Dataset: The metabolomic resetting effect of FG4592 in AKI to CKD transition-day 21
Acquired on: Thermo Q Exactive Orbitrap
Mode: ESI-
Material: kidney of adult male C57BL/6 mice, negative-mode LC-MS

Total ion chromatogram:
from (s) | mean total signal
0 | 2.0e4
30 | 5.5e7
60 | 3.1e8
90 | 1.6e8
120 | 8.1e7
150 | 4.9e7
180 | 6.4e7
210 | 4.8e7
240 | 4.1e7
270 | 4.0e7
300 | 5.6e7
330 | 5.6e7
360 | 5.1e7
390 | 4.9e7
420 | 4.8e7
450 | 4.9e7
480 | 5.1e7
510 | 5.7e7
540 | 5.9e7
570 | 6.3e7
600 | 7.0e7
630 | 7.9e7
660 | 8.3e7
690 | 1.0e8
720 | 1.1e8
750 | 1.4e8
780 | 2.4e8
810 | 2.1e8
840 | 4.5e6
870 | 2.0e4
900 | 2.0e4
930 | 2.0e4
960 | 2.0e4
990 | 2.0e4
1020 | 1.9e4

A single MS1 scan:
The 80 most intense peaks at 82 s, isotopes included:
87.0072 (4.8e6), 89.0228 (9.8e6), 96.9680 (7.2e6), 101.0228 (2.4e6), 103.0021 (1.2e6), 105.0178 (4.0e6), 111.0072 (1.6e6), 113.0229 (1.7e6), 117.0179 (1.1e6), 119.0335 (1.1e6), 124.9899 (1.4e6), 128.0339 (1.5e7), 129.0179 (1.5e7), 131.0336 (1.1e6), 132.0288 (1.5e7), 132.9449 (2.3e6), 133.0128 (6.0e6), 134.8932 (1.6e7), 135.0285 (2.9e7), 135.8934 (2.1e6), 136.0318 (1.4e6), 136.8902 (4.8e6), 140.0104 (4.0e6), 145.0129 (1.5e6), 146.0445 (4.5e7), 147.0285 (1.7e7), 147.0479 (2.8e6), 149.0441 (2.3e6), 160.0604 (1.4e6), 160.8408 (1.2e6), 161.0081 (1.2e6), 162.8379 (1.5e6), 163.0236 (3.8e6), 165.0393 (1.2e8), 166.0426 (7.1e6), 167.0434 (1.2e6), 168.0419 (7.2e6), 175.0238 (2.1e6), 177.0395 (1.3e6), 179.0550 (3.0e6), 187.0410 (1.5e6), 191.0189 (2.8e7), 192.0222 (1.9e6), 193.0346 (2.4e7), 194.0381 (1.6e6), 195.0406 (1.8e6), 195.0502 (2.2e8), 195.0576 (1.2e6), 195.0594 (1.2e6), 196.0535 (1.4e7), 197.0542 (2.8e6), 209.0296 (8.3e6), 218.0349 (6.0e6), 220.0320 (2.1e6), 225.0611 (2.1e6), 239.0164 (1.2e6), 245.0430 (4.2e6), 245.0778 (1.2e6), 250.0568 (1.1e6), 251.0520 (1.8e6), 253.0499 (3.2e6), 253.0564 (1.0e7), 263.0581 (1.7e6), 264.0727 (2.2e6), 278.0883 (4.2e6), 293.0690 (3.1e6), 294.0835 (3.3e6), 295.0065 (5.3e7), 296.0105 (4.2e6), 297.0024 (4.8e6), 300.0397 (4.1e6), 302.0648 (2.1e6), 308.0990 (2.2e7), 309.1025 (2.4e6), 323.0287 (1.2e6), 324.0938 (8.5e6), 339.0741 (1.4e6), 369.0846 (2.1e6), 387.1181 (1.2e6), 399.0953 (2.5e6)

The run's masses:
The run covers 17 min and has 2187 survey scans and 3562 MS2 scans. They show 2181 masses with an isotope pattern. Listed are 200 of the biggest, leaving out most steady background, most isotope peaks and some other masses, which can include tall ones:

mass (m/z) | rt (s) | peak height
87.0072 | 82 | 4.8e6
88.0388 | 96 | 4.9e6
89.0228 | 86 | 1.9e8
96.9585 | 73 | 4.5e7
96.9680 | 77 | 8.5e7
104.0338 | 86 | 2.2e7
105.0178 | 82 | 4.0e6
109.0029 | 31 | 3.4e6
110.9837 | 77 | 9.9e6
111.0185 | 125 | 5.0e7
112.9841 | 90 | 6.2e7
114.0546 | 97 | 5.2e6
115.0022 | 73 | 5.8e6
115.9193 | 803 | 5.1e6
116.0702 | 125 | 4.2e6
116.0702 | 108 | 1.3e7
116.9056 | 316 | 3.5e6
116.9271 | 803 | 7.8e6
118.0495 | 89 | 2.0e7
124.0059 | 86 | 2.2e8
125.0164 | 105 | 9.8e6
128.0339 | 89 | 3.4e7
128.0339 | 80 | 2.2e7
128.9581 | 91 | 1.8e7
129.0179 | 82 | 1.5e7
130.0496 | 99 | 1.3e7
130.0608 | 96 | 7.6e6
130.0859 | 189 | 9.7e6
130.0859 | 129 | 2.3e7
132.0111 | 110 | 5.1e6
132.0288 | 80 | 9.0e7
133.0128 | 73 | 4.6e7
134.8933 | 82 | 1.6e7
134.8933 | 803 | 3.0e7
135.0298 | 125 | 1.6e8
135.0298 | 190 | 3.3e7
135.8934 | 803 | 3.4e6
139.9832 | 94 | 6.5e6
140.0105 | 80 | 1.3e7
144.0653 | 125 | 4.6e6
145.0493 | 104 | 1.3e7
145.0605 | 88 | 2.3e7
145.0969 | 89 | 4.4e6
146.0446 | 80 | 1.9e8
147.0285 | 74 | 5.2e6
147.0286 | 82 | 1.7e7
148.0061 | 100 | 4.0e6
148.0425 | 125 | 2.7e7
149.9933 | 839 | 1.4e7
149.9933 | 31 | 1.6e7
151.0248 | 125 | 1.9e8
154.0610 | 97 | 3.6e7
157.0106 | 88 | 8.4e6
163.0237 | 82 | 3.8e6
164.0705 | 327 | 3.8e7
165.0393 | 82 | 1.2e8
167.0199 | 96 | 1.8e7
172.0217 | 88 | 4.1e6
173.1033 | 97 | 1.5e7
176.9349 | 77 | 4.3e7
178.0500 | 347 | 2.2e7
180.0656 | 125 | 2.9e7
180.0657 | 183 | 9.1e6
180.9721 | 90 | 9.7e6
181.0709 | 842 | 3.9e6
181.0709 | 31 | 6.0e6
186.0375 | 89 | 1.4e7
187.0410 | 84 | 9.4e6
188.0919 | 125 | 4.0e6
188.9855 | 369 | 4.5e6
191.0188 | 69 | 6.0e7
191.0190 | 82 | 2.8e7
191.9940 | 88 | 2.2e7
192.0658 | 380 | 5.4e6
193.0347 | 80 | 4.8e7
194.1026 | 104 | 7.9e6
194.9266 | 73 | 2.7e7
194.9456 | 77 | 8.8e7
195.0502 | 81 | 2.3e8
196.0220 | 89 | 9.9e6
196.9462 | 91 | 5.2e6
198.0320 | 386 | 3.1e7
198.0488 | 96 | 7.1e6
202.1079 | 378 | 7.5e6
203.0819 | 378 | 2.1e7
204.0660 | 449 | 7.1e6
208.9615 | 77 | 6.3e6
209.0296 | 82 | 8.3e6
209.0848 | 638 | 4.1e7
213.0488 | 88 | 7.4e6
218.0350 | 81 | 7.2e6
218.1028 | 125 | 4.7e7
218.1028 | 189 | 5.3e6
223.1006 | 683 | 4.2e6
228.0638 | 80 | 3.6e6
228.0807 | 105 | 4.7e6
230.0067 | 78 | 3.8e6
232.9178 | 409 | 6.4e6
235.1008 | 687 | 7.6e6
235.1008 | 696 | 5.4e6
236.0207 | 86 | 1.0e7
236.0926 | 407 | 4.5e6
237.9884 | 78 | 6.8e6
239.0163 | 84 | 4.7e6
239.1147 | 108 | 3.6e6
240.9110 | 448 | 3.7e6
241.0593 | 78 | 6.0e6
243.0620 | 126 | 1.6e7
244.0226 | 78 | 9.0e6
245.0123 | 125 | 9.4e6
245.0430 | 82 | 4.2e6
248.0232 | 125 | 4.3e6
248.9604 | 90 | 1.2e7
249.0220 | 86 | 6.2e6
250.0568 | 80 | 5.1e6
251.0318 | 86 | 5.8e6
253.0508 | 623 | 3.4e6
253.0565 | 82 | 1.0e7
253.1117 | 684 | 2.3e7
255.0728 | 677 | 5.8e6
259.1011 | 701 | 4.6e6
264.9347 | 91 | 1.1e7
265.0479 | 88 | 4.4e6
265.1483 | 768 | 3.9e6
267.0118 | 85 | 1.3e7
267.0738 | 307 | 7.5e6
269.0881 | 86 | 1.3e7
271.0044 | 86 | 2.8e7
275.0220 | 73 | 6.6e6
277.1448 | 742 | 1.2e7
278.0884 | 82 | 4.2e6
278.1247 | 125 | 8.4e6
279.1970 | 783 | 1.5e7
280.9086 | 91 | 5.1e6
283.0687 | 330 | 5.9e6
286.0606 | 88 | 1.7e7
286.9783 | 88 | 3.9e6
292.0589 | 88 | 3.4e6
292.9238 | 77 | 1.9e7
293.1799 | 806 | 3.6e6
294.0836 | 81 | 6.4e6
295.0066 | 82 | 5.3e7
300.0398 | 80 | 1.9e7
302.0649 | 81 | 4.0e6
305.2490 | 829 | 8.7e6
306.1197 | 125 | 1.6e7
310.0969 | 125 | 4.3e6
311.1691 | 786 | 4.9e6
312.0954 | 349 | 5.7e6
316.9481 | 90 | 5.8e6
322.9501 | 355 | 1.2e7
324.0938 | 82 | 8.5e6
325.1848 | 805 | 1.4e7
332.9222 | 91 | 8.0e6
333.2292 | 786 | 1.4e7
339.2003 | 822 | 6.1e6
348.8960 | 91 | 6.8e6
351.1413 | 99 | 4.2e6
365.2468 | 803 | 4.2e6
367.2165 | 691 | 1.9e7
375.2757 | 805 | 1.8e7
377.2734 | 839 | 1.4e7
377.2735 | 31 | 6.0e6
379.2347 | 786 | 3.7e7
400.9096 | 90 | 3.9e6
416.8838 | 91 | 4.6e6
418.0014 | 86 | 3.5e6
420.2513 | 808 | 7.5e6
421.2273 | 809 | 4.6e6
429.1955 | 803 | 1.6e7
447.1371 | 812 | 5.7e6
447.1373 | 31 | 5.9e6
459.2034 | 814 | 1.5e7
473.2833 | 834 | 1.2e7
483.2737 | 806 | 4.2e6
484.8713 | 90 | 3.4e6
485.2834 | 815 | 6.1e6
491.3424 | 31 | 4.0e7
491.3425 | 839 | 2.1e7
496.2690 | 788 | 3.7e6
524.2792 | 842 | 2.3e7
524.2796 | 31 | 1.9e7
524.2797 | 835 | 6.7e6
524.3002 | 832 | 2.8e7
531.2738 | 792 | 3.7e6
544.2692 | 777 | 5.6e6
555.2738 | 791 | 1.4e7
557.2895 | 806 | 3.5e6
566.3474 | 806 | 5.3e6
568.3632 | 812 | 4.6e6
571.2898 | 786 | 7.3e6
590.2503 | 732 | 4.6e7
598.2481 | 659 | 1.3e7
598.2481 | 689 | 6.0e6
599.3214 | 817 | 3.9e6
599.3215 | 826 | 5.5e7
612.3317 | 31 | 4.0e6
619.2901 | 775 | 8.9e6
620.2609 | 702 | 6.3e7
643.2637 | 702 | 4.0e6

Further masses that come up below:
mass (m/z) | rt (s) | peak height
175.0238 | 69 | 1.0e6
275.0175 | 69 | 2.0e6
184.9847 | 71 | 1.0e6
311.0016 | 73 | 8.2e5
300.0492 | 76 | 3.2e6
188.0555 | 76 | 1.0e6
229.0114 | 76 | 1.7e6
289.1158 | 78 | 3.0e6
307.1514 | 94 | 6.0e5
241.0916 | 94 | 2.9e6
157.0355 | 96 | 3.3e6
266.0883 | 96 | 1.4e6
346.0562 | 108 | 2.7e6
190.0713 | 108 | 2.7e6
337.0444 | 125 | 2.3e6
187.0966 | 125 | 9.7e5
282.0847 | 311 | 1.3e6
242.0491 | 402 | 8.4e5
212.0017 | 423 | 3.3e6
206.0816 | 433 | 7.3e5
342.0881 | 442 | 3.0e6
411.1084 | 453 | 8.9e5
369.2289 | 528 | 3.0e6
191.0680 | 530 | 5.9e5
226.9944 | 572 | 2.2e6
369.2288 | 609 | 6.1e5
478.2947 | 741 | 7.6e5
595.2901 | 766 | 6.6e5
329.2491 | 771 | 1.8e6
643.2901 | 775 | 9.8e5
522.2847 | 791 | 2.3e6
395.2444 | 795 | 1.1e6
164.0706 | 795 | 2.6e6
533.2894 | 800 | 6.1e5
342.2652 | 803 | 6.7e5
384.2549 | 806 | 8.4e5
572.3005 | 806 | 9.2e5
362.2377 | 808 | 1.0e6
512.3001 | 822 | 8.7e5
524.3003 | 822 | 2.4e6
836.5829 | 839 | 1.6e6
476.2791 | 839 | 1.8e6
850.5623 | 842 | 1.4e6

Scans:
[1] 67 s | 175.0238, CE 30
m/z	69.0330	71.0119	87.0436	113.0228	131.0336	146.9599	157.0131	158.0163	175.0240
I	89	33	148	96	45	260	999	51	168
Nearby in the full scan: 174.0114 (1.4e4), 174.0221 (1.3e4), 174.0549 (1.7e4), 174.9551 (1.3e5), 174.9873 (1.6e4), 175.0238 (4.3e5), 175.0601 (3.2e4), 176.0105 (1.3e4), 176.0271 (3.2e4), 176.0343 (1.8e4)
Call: C6H8O6, seen as [M-H]-. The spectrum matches Tricarballylic acid, O=C(O)CC(CC(=O)O)C(=O)O (MSI level 2).
Fragment ions: 69.0330 C4H5O-; 71.0119 C3H3O2-; 87.0436 C4H7O2- (loss of C2O4); 113.0228 C5H5O3- (loss of CH2O3); 131.0336 C5H7O4- (loss of CO2); 157.0131 C6H5O5- (loss of H2O); 175.0240 C6H7O6- precursor

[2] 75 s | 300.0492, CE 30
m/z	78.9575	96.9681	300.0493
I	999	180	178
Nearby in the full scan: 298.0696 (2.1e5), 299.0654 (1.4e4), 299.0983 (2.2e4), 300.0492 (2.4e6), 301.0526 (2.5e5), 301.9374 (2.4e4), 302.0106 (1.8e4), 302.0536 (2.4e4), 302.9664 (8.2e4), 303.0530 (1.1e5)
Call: Tentatively N-Acetyl-D-Glucosamine 6-Phosphate, CC(=O)NC1C(O)OC(COP(=O)(O)O)C(O)C1O (C8H16NO9P, [M-H]-). (p = 0.61).
Fragment ions: 78.9575 O3P-; 96.9681 H2O4P-; 300.0493 C8H15NO9P- precursor
Chance of each structure for C8H16NO9P [M-H]-: N-Acetyl-D-Glucosamine 6-Phosphate, CC(=O)NC1C(O)OC(COP(=O)(O)O)C(O)C1O (61%); CC(=O)NC(C=O)C(O)C(O)C(O)COP(=O)(O)O (7%); something else (32%)

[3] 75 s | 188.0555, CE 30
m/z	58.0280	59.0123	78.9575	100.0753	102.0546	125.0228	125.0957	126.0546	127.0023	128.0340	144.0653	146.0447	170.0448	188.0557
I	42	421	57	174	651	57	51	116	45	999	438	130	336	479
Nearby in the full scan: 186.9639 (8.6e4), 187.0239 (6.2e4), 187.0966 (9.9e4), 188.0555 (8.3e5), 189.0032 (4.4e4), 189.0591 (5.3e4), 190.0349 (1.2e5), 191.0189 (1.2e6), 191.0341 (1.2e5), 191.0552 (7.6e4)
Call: N-acetyl-dl-glutamic acid, C7H11NO5, [M-H]-, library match (level 2). SMILES CC(=O)NC(CCC(=O)O)C(=O)O.
Fragment ions: 58.0280 C2H4NO-; 59.0123 C2H3O2- acetate or sugar cross-ring ion; 100.0753 C5H10NO- (loss of C2O4); 102.0546 C4H8NO2- (loss of C3H2O3); 126.0546 C6H8NO2- (loss of CH2O3); 128.0340 C5H6NO3- (loss of C2H4O2); 144.0653 C6H10NO3- (loss of CO2); 146.0447 C5H8NO4- (loss of C2H2O); 170.0448 C7H8NO4- (loss of H2O); 188.0557 C7H10NO5- precursor

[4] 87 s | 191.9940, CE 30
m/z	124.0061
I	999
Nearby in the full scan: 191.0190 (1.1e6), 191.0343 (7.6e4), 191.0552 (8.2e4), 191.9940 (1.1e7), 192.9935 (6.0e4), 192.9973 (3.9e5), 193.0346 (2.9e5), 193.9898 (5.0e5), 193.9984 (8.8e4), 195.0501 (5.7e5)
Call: [M-H+HCOONa]- of C2H7NO3S, probably Taurine, NCCS(=O)(=O)O. Another ion of the same compound would help confirm this. (p = 0.90).
Fragment ions: 124.0061 C2H6NO3S- taurine

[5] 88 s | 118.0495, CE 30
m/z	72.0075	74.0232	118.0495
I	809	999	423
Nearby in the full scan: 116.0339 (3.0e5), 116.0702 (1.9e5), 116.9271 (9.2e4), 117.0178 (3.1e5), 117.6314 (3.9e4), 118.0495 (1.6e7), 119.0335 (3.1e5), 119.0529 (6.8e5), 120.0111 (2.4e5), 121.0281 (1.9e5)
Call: [M-H]- of C4H9NO3, probably threonine, CC(O)C(N)C(=O)O. This scan alone may not settle the call. (p = 0.78).
Fragment ions: 72.0075 C2H2NO2- (loss of C2H6O); 74.0232 C2H4NO2- glycinate; 118.0495 C4H8NO3- precursor
Chance of each structure for C4H9NO3 [M-H]-: threonine, CC(O)C(N)C(=O)O (78%); 2,3-dihydroxybutanamide, CC(O)C(O)C(N)=O (5%); something else (17%)

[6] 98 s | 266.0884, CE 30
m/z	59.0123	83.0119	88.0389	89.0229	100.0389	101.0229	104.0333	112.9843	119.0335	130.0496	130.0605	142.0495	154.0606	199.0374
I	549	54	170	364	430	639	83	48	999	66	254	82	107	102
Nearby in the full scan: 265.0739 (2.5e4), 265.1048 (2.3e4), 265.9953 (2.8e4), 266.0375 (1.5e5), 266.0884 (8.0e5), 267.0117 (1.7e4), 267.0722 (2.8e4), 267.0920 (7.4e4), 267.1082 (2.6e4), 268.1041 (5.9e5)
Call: Neutral formula C8H15NO6 ([M+HCOO]-); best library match N-acetylglucosamine, SMILES CC(=O)NC1C(O)OC(CO)C(O)C1O. Alternative with the same formula: N-Acetyl-D-Mannosamine (CC(O)=NC(C=O)C(O)C(O)C(O)CO).
Fragment ions: 59.0123 C2H3O2-; 83.0119 C4H3O2-; 89.0229 C3H5O3-; 100.0389 C4H6NO2-; 101.0229 C4H5O3-; 119.0335 C4H7O4-; 142.0495 C6H8NO3-

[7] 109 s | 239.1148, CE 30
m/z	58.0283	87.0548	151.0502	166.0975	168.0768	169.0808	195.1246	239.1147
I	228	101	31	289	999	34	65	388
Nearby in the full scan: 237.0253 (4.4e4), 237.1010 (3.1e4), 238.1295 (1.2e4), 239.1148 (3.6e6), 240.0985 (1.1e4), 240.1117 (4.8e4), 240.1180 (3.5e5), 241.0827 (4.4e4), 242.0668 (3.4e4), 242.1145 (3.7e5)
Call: [M-H]-, C10H16N4O3, Cn1cncc1CC(NC(=O)CCN)C(=O)O, Anserine [level 2].
Fragment ions: 58.0283 C2H4NO-; 87.0548 C3H7N2O-; 151.0502 C7H7N2O2- (loss of C3H8N2O); 166.0975 C8H12N3O- (loss of C2H3NO2); 168.0768 C7H10N3O2- (loss of C3H5NO); 195.1246 C9H15N4O- (loss of CO2); 239.1147 C10H15N4O3- precursor

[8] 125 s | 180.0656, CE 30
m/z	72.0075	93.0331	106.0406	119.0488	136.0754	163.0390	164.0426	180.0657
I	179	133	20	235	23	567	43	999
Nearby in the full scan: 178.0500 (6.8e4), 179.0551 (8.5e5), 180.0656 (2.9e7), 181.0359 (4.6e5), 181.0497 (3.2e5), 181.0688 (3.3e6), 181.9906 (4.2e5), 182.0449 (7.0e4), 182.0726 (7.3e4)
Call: [M-H]-, C9H11NO3, C(c1ccc(O)cc1)C(N)C(=O)O, Tyrosine [level 2].
Fragment ions: 72.0075 C2H2NO2-; 93.0331 C6H5O- (loss of C3H5NO2); 119.0488 C8H7O- (loss of CH3NO2); 136.0754 C8H10NO- (loss of CO2); 163.0390 C9H7O3- (loss of NH3); 180.0657 C9H10NO3- precursor

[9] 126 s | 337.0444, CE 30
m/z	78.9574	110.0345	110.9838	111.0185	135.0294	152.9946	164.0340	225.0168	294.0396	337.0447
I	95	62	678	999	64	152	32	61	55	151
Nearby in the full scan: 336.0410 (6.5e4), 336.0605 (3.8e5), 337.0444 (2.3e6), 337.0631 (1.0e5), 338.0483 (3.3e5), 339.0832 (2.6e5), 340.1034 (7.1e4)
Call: Tentatively COP(=O)(O)OCC1OC(n2ccc(=O)[nH]c2=O)C(O)C1O (C10H15N2O9P, [M-H]-). (p = 0.67).
Fragment ions: 78.9574 O3P-; 110.9838 CH4O4P-; 111.0185 C4H3N2O2-; 135.0294 C4H7O5-; 225.0168 C6H10O7P-; 337.0447 C10H14N2O9P- precursor
Chance of each structure for C10H15N2O9P [M-H]-: COP(=O)(O)OCC1OC(n2ccc(=O)[nH]c2=O)C(O)C1O (67%); something else (33%)

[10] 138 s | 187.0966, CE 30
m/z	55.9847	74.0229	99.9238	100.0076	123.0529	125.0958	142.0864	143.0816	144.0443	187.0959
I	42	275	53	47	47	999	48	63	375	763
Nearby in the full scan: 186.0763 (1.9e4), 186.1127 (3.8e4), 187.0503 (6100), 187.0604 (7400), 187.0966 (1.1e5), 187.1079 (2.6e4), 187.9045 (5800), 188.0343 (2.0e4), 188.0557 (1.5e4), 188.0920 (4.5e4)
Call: Tentatively Azelaic acid, O=C(O)CCCCCCCC(=O)O (C9H16O4, [M-H]-). This scan alone may not settle the call. (p = 0.51).
Fragment ions: 125.0958 C8H13O- (loss of CH2O3); 187.0959 C9H15O4- precursor
Chance of each structure for C9H16O4 [M-H]-: Azelaic acid, O=C(O)CCCCCCCC(=O)O (51%); 3-ethylheptanedioic acid, CCC(CCCC(=O)O)CC(=O)O (6%); 3,4-dimethylheptanedioic acid, CC(CCC(=O)O)C(C)CC(=O)O (5%); something else (38%)

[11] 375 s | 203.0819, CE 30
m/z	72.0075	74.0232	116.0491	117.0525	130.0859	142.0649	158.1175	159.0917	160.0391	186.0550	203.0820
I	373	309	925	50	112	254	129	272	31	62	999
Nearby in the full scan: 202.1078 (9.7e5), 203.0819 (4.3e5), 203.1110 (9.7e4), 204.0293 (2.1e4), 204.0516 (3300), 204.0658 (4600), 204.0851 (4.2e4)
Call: Putatively Tryptophan (C11H12N2O2, [M-H]-): NC(Cc1c[nH]c2ccccc12)C(=O)O.
Fragment ions: 72.0075 C2H2NO2-; 74.0232 C2H4NO2- glycinate; 116.0491 C8H6N- (loss of C3H5NO2); 142.0649 C10H8N- (loss of CH3NO2); 159.0917 C10H11N2- (loss of CO2); 186.0550 C11H8NO2- (loss of NH3); 203.0820 C11H11N2O2- precursor

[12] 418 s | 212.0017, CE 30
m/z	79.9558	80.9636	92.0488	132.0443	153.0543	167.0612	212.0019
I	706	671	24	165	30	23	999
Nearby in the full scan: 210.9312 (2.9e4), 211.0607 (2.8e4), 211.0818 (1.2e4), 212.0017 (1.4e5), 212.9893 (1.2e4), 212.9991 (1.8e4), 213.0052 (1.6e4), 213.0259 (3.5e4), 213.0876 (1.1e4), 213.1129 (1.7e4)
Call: Tentatively Indoxyl sulfate, O=S(=O)(O)Oc1c[nH]c2ccccc12 (C8H7NO4S, [M-H]-). (p = 0.63). Likely class: Organic sulfuric acids and derivatives.
Fragment ions: 80.9636 HO3S-; 132.0443 C8H6NO- (loss of SO3); 212.0019 C8H6NO4S- precursor
Chance of each structure for C8H7NO4S [M-H]-: Indoxyl sulfate, O=S(=O)(O)Oc1c[nH]c2ccccc12 (63%); O=S(=O)(O)Oc1ccc2[nH]ccc2c1 (in silico) (3%); something else (34%)

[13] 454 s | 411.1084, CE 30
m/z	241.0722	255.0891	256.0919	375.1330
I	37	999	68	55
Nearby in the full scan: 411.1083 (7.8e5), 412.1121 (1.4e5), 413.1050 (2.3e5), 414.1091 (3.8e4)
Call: [M+Cl]- of C17H20N4O6, probably Riboflavin, Cc1cc2nc3c(=O)[nH]c(=O)nc-3n(CC(O)C(O)C(O)CO)c2cc1C. (p = 0.75).
Chance of each structure for C17H20N4O6 [M+Cl]-: Riboflavin, Cc1cc2nc3c(=O)[nH]c(=O)nc-3n(CC(O)C(O)C(O)CO)c2cc1C (75%); Cc1cc2nc(-c3nnco3)c(=O)n(CC(O)C(O)C(O)CO)c2cc1C (7%); Cc1cc(CC(O)C(O)C(O)CO)c2nc3[nH]c(=O)[nH]c(=O)c3nc2c1C (5%); Cc1cc2nc3[nH]c(=O)n(CC(O)C(O)C(O)CO)c(=O)c3nc2cc1C (5%); Cc1cccc2c1nc1c(=O)n(C)c(=O)nc-1n2CC(O)C(O)C(O)CO (4%); something else (4%)

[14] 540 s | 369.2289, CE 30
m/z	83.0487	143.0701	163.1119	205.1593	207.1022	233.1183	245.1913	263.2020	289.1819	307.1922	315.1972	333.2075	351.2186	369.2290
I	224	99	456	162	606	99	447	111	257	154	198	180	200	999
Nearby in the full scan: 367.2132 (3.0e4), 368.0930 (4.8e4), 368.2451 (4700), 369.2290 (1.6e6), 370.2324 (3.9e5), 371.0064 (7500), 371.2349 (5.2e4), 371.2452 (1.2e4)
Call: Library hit: 6-keto-PGF1a; C20H34O6; [M-H]-; CCCCCC(O)C=CC1C(O)CC(O)C1CC(=O)CCCCC(=O)O.
Fragment ions: 83.0487 C5H7O-; 143.0701 C7H11O3-; 163.1119 C11H15O-; 205.1593 C14H21O-; 207.1022 C12H15O3-; 245.1913 C17H25O-; 263.2020 C17H27O2-; 307.1922 C18H27O4- (loss of C2H6O2); 315.1972 C20H27O3- (loss of 3 H2O); 333.2075 C20H29O4- (loss of 2 H2O); 351.2186 C20H31O5- (loss of H2O); 369.2290 C20H33O6- precursor

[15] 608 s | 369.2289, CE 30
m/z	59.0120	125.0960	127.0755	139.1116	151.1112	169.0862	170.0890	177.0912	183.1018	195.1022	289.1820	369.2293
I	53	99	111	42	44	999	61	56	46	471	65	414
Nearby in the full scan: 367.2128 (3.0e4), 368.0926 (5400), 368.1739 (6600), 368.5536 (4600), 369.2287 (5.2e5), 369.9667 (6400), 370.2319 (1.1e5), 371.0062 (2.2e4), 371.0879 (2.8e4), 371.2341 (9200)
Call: TXB2, C20H34O6, [M-H]-, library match (level 2). SMILES CCCCCC(O)C=CC1OC(O)CC(O)C1CC=CCCCC(=O)O.
Fragment ions: 59.0120 C2H3O2- acetate or sugar cross-ring ion; 125.0960 C8H13O-; 151.1112 C10H15O-; 169.0862 C9H13O3-; 177.0912 C11H13O2-; 195.1022 C11H15O3-

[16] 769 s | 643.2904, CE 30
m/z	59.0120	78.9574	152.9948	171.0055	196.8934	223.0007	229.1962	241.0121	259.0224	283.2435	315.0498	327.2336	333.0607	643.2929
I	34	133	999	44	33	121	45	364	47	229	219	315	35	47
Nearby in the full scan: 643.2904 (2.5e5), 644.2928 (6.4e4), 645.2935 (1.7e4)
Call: Lipid LPI 22:6 (C31H49O12P, [M-H]-), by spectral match. Double-bond position and branching are not determined.
Fragment ions: 78.9574 O3P-; 152.9948 C3H6O5P-; 229.1962 C17H25-; 283.2435 C21H31-; 315.0498 C16H11O7-; 327.2336 C22H31O2-; 333.0607 C16H13O8-

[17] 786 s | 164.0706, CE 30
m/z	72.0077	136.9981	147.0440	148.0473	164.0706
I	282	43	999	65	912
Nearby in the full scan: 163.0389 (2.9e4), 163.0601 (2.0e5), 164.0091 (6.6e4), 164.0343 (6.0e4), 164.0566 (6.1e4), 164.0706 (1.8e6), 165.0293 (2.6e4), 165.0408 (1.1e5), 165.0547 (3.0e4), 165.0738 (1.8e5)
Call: Neutral formula C9H11NO2 ([M-H]-); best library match Phenylalanine, SMILES c1ccccc1CC(N)C(=O)O.
Fragment ions: 72.0077 C2H2NO2- (loss of C7H8); 147.0440 C9H7O2- (loss of NH3); 164.0706 C9H10NO2- precursor

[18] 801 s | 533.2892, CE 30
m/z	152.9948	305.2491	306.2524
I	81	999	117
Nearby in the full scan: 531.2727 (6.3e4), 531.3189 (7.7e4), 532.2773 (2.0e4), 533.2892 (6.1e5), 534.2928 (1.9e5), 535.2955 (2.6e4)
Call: Lipid: LPG 20:3 (C26H47O9P, [M-H]-). The chain is known only by its carbons and double bonds.
Fragment ions: 152.9948 C3H6O5P-; 305.2491 C20H33O2-

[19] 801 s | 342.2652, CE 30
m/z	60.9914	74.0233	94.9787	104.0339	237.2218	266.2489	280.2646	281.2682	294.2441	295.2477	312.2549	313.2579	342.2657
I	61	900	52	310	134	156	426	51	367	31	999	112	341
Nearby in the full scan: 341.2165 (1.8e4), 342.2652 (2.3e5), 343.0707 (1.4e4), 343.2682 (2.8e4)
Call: [M-H]- of C19H37NO4; probably Ser-C16:0, CCCCCCCCCCCCCCCC(=O)NC(CO)C(=O)O or a near isomer. (p = 0.86). Likely class: Carboxylic acids and derivatives.
Fragment ions: 60.9914 CHO3-; 74.0233 C2H4NO2-; 104.0339 C3H6NO3-; 237.2218 C16H29O-; 266.2489 C17H32NO- (loss of C2H4O3); 280.2646 C18H34NO- (loss of CH2O3); 294.2441 C18H32NO2- (loss of CH4O2); 312.2549 C18H34NO3- (loss of CH2O); 342.2657 C19H36NO4- precursor

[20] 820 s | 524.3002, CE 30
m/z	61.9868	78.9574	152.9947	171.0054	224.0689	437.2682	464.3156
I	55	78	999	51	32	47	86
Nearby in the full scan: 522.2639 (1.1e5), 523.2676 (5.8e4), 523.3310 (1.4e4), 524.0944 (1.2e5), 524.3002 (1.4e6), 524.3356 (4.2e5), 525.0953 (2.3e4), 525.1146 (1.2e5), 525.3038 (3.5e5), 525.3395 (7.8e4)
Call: Probably LPS 18:0, C24H48NO9P, as [M-H]-. (p = 0.84).
Fragment ions: 78.9574 O3P-; 152.9947 C3H6O5P-

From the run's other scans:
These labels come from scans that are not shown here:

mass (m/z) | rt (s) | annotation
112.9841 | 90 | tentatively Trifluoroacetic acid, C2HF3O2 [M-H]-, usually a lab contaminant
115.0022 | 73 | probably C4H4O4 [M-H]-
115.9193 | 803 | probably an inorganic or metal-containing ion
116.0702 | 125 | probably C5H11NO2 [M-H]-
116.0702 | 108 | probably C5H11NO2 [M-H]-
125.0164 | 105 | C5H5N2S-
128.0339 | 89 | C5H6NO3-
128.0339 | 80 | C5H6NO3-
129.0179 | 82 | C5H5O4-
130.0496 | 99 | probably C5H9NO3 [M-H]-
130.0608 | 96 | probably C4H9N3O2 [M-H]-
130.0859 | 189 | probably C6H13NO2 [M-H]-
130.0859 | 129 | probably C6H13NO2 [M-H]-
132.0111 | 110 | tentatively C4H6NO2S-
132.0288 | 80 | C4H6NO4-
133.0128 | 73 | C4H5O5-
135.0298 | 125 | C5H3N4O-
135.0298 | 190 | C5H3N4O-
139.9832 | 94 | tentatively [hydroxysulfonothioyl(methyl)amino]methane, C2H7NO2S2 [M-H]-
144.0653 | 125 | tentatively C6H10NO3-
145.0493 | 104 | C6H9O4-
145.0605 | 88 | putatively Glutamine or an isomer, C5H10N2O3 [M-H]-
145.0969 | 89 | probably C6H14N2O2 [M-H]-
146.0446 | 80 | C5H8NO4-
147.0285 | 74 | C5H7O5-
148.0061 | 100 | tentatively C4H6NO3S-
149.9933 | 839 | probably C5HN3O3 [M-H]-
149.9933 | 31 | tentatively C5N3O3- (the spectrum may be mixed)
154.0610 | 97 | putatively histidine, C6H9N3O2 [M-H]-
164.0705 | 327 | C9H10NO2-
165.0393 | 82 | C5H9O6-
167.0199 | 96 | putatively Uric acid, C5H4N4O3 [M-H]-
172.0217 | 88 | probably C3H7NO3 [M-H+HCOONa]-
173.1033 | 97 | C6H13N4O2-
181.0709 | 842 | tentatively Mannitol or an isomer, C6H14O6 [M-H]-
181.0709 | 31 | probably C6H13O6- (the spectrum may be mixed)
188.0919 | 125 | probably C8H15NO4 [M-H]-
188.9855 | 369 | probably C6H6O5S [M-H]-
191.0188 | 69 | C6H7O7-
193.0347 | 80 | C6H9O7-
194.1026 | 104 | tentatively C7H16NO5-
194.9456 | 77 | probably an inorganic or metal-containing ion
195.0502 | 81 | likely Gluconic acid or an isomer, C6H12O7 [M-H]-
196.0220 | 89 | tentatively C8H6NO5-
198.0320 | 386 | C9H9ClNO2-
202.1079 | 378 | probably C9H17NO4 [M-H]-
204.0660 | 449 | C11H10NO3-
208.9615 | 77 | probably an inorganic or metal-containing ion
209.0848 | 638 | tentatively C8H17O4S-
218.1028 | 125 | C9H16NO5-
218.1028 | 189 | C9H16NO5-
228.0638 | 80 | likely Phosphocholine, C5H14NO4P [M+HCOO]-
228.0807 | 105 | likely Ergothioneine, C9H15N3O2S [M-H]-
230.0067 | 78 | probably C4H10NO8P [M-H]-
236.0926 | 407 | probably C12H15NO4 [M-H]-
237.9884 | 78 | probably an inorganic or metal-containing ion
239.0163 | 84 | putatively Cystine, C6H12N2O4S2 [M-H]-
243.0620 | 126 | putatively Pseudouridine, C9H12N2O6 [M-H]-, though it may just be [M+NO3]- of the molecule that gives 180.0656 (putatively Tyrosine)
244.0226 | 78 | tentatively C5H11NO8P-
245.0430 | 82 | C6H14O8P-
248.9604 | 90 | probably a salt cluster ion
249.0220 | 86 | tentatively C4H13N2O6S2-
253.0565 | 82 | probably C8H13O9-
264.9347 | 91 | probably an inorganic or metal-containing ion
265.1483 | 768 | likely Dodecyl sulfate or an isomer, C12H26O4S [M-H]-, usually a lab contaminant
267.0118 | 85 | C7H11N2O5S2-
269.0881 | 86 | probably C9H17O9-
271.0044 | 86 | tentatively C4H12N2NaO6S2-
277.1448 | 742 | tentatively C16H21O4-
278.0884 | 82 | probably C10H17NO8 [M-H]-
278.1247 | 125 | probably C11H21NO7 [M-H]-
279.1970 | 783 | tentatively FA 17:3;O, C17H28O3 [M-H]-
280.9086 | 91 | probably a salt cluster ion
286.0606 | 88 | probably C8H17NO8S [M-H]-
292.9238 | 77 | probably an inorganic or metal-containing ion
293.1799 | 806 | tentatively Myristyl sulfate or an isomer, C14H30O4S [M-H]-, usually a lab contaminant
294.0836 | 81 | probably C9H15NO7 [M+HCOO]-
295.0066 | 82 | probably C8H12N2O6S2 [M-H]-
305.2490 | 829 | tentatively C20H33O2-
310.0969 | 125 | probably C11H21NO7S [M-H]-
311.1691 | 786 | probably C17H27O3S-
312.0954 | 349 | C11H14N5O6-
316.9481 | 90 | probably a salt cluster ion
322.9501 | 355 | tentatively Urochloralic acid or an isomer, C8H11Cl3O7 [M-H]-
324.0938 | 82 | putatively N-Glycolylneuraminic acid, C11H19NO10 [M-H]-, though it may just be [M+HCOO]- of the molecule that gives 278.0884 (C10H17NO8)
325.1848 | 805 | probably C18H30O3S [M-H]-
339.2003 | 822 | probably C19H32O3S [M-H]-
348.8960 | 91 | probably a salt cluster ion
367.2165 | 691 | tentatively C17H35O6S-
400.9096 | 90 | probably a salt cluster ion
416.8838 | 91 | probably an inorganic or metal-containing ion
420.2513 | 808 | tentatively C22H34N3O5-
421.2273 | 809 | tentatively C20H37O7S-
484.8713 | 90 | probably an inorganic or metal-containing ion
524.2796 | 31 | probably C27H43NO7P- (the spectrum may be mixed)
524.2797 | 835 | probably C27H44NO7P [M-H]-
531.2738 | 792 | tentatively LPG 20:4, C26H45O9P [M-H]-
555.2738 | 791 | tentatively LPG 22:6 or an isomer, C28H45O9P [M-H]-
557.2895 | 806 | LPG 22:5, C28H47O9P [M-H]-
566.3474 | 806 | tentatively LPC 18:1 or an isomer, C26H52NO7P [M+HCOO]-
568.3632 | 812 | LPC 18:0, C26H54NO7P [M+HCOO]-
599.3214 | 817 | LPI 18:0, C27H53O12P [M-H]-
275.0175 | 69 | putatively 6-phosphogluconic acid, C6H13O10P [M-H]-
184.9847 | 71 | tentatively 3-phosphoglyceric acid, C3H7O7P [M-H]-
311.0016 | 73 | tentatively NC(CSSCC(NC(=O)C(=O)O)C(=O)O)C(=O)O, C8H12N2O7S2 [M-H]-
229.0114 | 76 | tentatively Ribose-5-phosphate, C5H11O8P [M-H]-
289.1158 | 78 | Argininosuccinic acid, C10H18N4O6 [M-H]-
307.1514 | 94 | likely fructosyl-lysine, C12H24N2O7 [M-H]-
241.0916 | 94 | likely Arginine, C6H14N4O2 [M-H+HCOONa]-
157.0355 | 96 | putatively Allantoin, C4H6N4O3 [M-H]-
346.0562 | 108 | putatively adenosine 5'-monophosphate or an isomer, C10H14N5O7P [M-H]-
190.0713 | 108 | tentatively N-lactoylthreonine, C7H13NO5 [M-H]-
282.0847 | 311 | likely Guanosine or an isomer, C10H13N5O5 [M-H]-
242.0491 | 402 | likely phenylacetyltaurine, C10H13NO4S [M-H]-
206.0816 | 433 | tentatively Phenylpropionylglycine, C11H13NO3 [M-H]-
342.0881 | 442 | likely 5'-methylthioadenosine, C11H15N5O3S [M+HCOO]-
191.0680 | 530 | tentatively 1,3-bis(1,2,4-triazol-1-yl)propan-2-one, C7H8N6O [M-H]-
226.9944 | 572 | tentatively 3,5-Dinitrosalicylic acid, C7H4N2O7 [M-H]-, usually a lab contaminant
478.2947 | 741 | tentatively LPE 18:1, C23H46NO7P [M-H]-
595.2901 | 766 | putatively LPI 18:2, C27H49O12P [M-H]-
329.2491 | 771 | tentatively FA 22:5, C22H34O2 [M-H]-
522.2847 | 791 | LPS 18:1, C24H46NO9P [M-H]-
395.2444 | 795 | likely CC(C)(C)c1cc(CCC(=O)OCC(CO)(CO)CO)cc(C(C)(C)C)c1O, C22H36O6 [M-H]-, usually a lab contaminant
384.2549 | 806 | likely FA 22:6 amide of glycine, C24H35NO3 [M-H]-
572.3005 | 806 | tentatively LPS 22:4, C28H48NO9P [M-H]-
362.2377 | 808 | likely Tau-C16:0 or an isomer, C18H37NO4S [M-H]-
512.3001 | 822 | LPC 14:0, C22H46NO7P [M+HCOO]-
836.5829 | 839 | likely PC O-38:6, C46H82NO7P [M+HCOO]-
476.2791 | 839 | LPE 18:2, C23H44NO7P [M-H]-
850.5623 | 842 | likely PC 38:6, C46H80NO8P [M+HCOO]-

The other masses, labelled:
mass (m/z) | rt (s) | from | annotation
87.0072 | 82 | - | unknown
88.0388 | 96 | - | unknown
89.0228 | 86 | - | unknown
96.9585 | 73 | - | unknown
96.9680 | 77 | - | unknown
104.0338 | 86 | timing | probably [M-H]- of the molecule that gives 172.0217 (C3H7NO3)
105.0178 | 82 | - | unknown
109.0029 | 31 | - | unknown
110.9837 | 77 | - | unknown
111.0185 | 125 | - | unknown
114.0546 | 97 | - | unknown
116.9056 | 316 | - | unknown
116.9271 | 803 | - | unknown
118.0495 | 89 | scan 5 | likely threonine, C4H9NO3 [M-H]-
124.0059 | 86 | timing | probably [M-H]- of the molecule that gives 191.9940 (likely Taurine)
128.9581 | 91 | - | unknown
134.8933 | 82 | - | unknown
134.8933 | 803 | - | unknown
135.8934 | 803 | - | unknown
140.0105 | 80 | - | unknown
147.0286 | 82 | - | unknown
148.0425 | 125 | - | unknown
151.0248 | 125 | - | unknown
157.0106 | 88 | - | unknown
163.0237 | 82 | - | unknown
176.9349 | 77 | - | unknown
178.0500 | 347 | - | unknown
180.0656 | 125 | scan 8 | putatively Tyrosine, C9H11NO3 [M-H]-
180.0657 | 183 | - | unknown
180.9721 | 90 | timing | probably [M-H+HCOONa]- of the molecule that gives 112.9841 (tentatively Trifluoroacetic acid), usually a lab contaminant
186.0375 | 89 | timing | probably [M-H+HCOONa]- of the molecule that gives 118.0495 (likely threonine)
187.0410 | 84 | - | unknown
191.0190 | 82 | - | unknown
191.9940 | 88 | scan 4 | likely Taurine, C2H7NO3S [M-H+HCOONa]-
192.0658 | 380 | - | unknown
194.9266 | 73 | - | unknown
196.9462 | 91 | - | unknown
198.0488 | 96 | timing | probably [M-H+HCOONa]- of the molecule that gives 130.0608 (C4H9N3O2)
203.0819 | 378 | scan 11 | putatively Tryptophan, C11H12N2O2 [M-H]-
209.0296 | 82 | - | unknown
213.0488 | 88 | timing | probably [M-H+HCOONa]- of the molecule that gives 145.0605 (putatively Glutamine or an isomer)
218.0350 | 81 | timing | probably [M+Cl]- of the molecule that gives 228.0638 (likely Phosphocholine)
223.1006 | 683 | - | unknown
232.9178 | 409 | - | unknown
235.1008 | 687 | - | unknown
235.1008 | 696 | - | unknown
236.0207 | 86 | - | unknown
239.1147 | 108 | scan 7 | putatively Anserine, C10H16N4O3 [M-H]-
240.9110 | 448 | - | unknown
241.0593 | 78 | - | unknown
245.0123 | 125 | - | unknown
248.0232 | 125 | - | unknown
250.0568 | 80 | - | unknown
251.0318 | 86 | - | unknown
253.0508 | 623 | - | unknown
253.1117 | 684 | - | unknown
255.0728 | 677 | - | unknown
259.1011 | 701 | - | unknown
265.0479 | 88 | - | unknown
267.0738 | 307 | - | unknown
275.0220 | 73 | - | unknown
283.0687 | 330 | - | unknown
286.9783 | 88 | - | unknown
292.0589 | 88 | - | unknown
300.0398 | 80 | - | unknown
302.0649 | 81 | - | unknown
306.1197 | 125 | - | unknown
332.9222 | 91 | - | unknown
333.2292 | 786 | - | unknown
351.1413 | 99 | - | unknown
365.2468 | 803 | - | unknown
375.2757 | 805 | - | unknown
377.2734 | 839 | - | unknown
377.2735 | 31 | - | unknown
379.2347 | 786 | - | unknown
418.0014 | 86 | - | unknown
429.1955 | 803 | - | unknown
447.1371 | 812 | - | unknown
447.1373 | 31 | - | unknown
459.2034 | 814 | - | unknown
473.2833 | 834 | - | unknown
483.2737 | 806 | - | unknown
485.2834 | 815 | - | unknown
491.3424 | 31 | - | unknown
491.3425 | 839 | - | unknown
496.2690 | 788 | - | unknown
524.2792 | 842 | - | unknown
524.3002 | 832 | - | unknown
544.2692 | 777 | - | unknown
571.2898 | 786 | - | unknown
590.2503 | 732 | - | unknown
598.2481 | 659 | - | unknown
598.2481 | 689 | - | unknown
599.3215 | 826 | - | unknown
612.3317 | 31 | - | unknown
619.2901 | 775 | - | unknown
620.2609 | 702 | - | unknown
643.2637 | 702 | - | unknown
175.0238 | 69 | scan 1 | putatively Tricarballylic acid, C6H8O6 [M-H]-
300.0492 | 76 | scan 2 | tentatively N-Acetyl-D-Glucosamine 6-Phosphate, C8H16NO9P [M-H]-
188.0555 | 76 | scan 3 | putatively N-acetyl-dl-glutamic acid, C7H11NO5 [M-H]-
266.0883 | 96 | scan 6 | putatively N-acetylglucosamine or an isomer, C8H15NO6 [M+HCOO]-
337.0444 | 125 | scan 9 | tentatively COP(=O)(O)OCC1OC(n2ccc(=O)[nH]c2=O)C(O)C1O, C10H15N2O9P [M-H]-
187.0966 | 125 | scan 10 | tentatively Azelaic acid, C9H16O4 [M-H]-
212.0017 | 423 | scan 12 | tentatively Indoxyl sulfate, C8H7NO4S [M-H]-
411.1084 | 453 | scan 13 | likely Riboflavin, C17H20N4O6 [M+Cl]-
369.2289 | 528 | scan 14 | putatively 6-keto-PGF1a, C20H34O6 [M-H]-
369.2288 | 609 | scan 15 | putatively TXB2, C20H34O6 [M-H]-
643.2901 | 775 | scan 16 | putatively LPI 22:6, C31H49O12P [M-H]-
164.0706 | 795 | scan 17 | putatively Phenylalanine, C9H11NO2 [M-H]-
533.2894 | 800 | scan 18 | LPG 20:3, C26H47O9P [M-H]-
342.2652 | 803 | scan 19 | likely Ser-C16:0 or an isomer, C19H37NO4 [M-H]-
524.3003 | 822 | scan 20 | likely LPS 18:0, C24H48NO9P [M-H]-

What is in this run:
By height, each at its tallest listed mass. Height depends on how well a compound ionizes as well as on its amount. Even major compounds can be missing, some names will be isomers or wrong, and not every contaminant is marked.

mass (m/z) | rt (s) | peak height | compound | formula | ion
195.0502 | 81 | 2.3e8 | likely Gluconic acid or an isomer | C6H12O7 | [M-H]-
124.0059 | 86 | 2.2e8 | likely Taurine | C2H7NO3S | probably [M-H]-
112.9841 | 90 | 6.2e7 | tentatively Trifluoroacetic acid, usually a lab contaminant | C2HF3O2 | [M-H]-
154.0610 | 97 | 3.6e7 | putatively histidine | C6H9N3O2 | [M-H]-
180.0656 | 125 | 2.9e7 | putatively Tyrosine | C9H11NO3 | [M-H]-
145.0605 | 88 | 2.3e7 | putatively Glutamine or an isomer | C5H10N2O3 | [M-H]-
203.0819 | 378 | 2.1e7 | putatively Tryptophan | C11H12N2O2 | [M-H]-
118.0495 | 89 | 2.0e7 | likely threonine | C4H9NO3 | [M-H]-
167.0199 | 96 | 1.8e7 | putatively Uric acid | C5H4N4O3 | [M-H]-
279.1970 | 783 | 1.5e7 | tentatively FA 17:3;O | C17H28O3 | [M-H]-
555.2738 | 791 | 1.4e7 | tentatively LPG 22:6 or an isomer | C28H45O9P | [M-H]-
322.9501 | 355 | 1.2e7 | tentatively Urochloralic acid or an isomer | C8H11Cl3O7 | [M-H]-
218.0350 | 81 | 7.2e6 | likely Phosphocholine | C5H14NO4P | probably [M+Cl]-
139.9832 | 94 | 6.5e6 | tentatively [hydroxysulfonothioyl(methyl)amino]methane | C2H7NO2S2 | [M-H]-
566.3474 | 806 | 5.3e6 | tentatively LPC 18:1 or an isomer | C26H52NO7P | [M+HCOO]-
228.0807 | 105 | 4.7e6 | likely Ergothioneine | C9H15N3O2S | [M-H]-
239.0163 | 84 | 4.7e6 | putatively Cystine | C6H12N2O4S2 | [M-H]-
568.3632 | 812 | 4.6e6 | LPC 18:0 | C26H54NO7P | [M+HCOO]-
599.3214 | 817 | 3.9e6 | LPI 18:0 | C27H53O12P | [M-H]-
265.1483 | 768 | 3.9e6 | likely Dodecyl sulfate or an isomer, usually a lab contaminant | C12H26O4S | [M-H]-
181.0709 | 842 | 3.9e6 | tentatively Mannitol or an isomer | C6H14O6 | [M-H]-
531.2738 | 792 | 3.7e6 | tentatively LPG 20:4 | C26H45O9P | [M-H]-
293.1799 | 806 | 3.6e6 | tentatively Myristyl sulfate or an isomer, usually a lab contaminant | C14H30O4S | [M-H]-
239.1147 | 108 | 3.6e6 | putatively Anserine | C10H16N4O3 | [M-H]-
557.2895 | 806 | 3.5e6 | LPG 22:5 | C28H47O9P | [M-H]-
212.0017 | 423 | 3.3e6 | tentatively Indoxyl sulfate | C8H7NO4S | [M-H]-
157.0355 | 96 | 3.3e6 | putatively Allantoin | C4H6N4O3 | [M-H]-
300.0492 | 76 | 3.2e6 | tentatively N-Acetyl-D-Glucosamine 6-Phosphate | C8H16NO9P | [M-H]-
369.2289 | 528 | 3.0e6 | putatively 6-keto-PGF1a | C20H34O6 | [M-H]-
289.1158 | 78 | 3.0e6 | Argininosuccinic acid | C10H18N4O6 | [M-H]-
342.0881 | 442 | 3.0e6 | likely 5'-methylthioadenosine | C11H15N5O3S | [M+HCOO]-
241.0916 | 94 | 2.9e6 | likely Arginine | C6H14N4O2 | [M-H+HCOONa]-
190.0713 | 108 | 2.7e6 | tentatively N-lactoylthreonine | C7H13NO5 | [M-H]-
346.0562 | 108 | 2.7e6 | putatively adenosine 5'-monophosphate or an isomer | C10H14N5O7P | [M-H]-
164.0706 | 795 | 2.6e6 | putatively Phenylalanine | C9H11NO2 | [M-H]-
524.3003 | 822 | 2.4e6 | likely LPS 18:0 | C24H48NO9P | [M-H]-
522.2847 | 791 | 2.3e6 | LPS 18:1 | C24H46NO9P | [M-H]-
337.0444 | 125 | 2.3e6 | tentatively COP(=O)(O)OCC1OC(n2ccc(=O)[nH]c2=O)C(O)C1O | C10H15N2O9P | [M-H]-
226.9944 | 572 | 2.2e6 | tentatively 3,5-Dinitrosalicylic acid, usually a lab contaminant | C7H4N2O7 | [M-H]-
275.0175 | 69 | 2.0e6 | putatively 6-phosphogluconic acid | C6H13O10P | [M-H]-
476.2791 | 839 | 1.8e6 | LPE 18:2 | C23H44NO7P | [M-H]-
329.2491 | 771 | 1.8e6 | tentatively FA 22:5 | C22H34O2 | [M-H]-
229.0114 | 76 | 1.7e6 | tentatively Ribose-5-phosphate | C5H11O8P | [M-H]-
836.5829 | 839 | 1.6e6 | likely PC O-38:6 | C46H82NO7P | [M+HCOO]-
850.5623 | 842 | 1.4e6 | likely PC 38:6 | C46H80NO8P | [M+HCOO]-
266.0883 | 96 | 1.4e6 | putatively N-acetylglucosamine or an isomer | C8H15NO6 | [M+HCOO]-
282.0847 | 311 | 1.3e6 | likely Guanosine or an isomer | C10H13N5O5 | [M-H]-
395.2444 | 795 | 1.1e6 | likely CC(C)(C)c1cc(CCC(=O)OCC(CO)(CO)CO)cc(C(C)(C)C)c1O, usually a lab contaminant | C22H36O6 | [M-H]-
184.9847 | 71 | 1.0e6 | tentatively 3-phosphoglyceric acid | C3H7O7P | [M-H]-
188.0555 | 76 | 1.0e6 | putatively N-acetyl-dl-glutamic acid | C7H11NO5 | [M-H]-
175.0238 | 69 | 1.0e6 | putatively Tricarballylic acid | C6H8O6 | [M-H]-
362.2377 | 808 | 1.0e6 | likely Tau-C16:0 or an isomer | C18H37NO4S | [M-H]-
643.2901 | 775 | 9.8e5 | putatively LPI 22:6 | C31H49O12P | [M-H]-
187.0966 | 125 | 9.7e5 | tentatively Azelaic acid | C9H16O4 | [M-H]-
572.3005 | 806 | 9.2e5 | tentatively LPS 22:4 | C28H48NO9P | [M-H]-
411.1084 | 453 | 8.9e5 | likely Riboflavin | C17H20N4O6 | [M+Cl]-
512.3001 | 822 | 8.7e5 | LPC 14:0 | C22H46NO7P | [M+HCOO]-
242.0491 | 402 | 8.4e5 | likely phenylacetyltaurine | C10H13NO4S | [M-H]-
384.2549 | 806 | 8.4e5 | likely FA 22:6 amide of glycine | C24H35NO3 | [M-H]-
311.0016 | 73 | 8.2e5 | tentatively NC(CSSCC(NC(=O)C(=O)O)C(=O)O)C(=O)O | C8H12N2O7S2 | [M-H]-
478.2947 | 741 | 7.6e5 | tentatively LPE 18:1 | C23H46NO7P | [M-H]-
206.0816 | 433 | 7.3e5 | tentatively Phenylpropionylglycine | C11H13NO3 | [M-H]-
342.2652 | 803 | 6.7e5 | likely Ser-C16:0 or an isomer | C19H37NO4 | [M-H]-
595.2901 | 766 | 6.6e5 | putatively LPI 18:2 | C27H49O12P | [M-H]-
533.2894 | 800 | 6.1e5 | LPG 20:3 | C26H47O9P | [M-H]-
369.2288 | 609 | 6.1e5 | putatively TXB2 | C20H34O6 | [M-H]-
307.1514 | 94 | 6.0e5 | likely fructosyl-lysine | C12H24N2O7 | [M-H]-
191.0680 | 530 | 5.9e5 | tentatively 1,3-bis(1,2,4-triazol-1-yl)propan-2-one | C7H8N6O | [M-H]-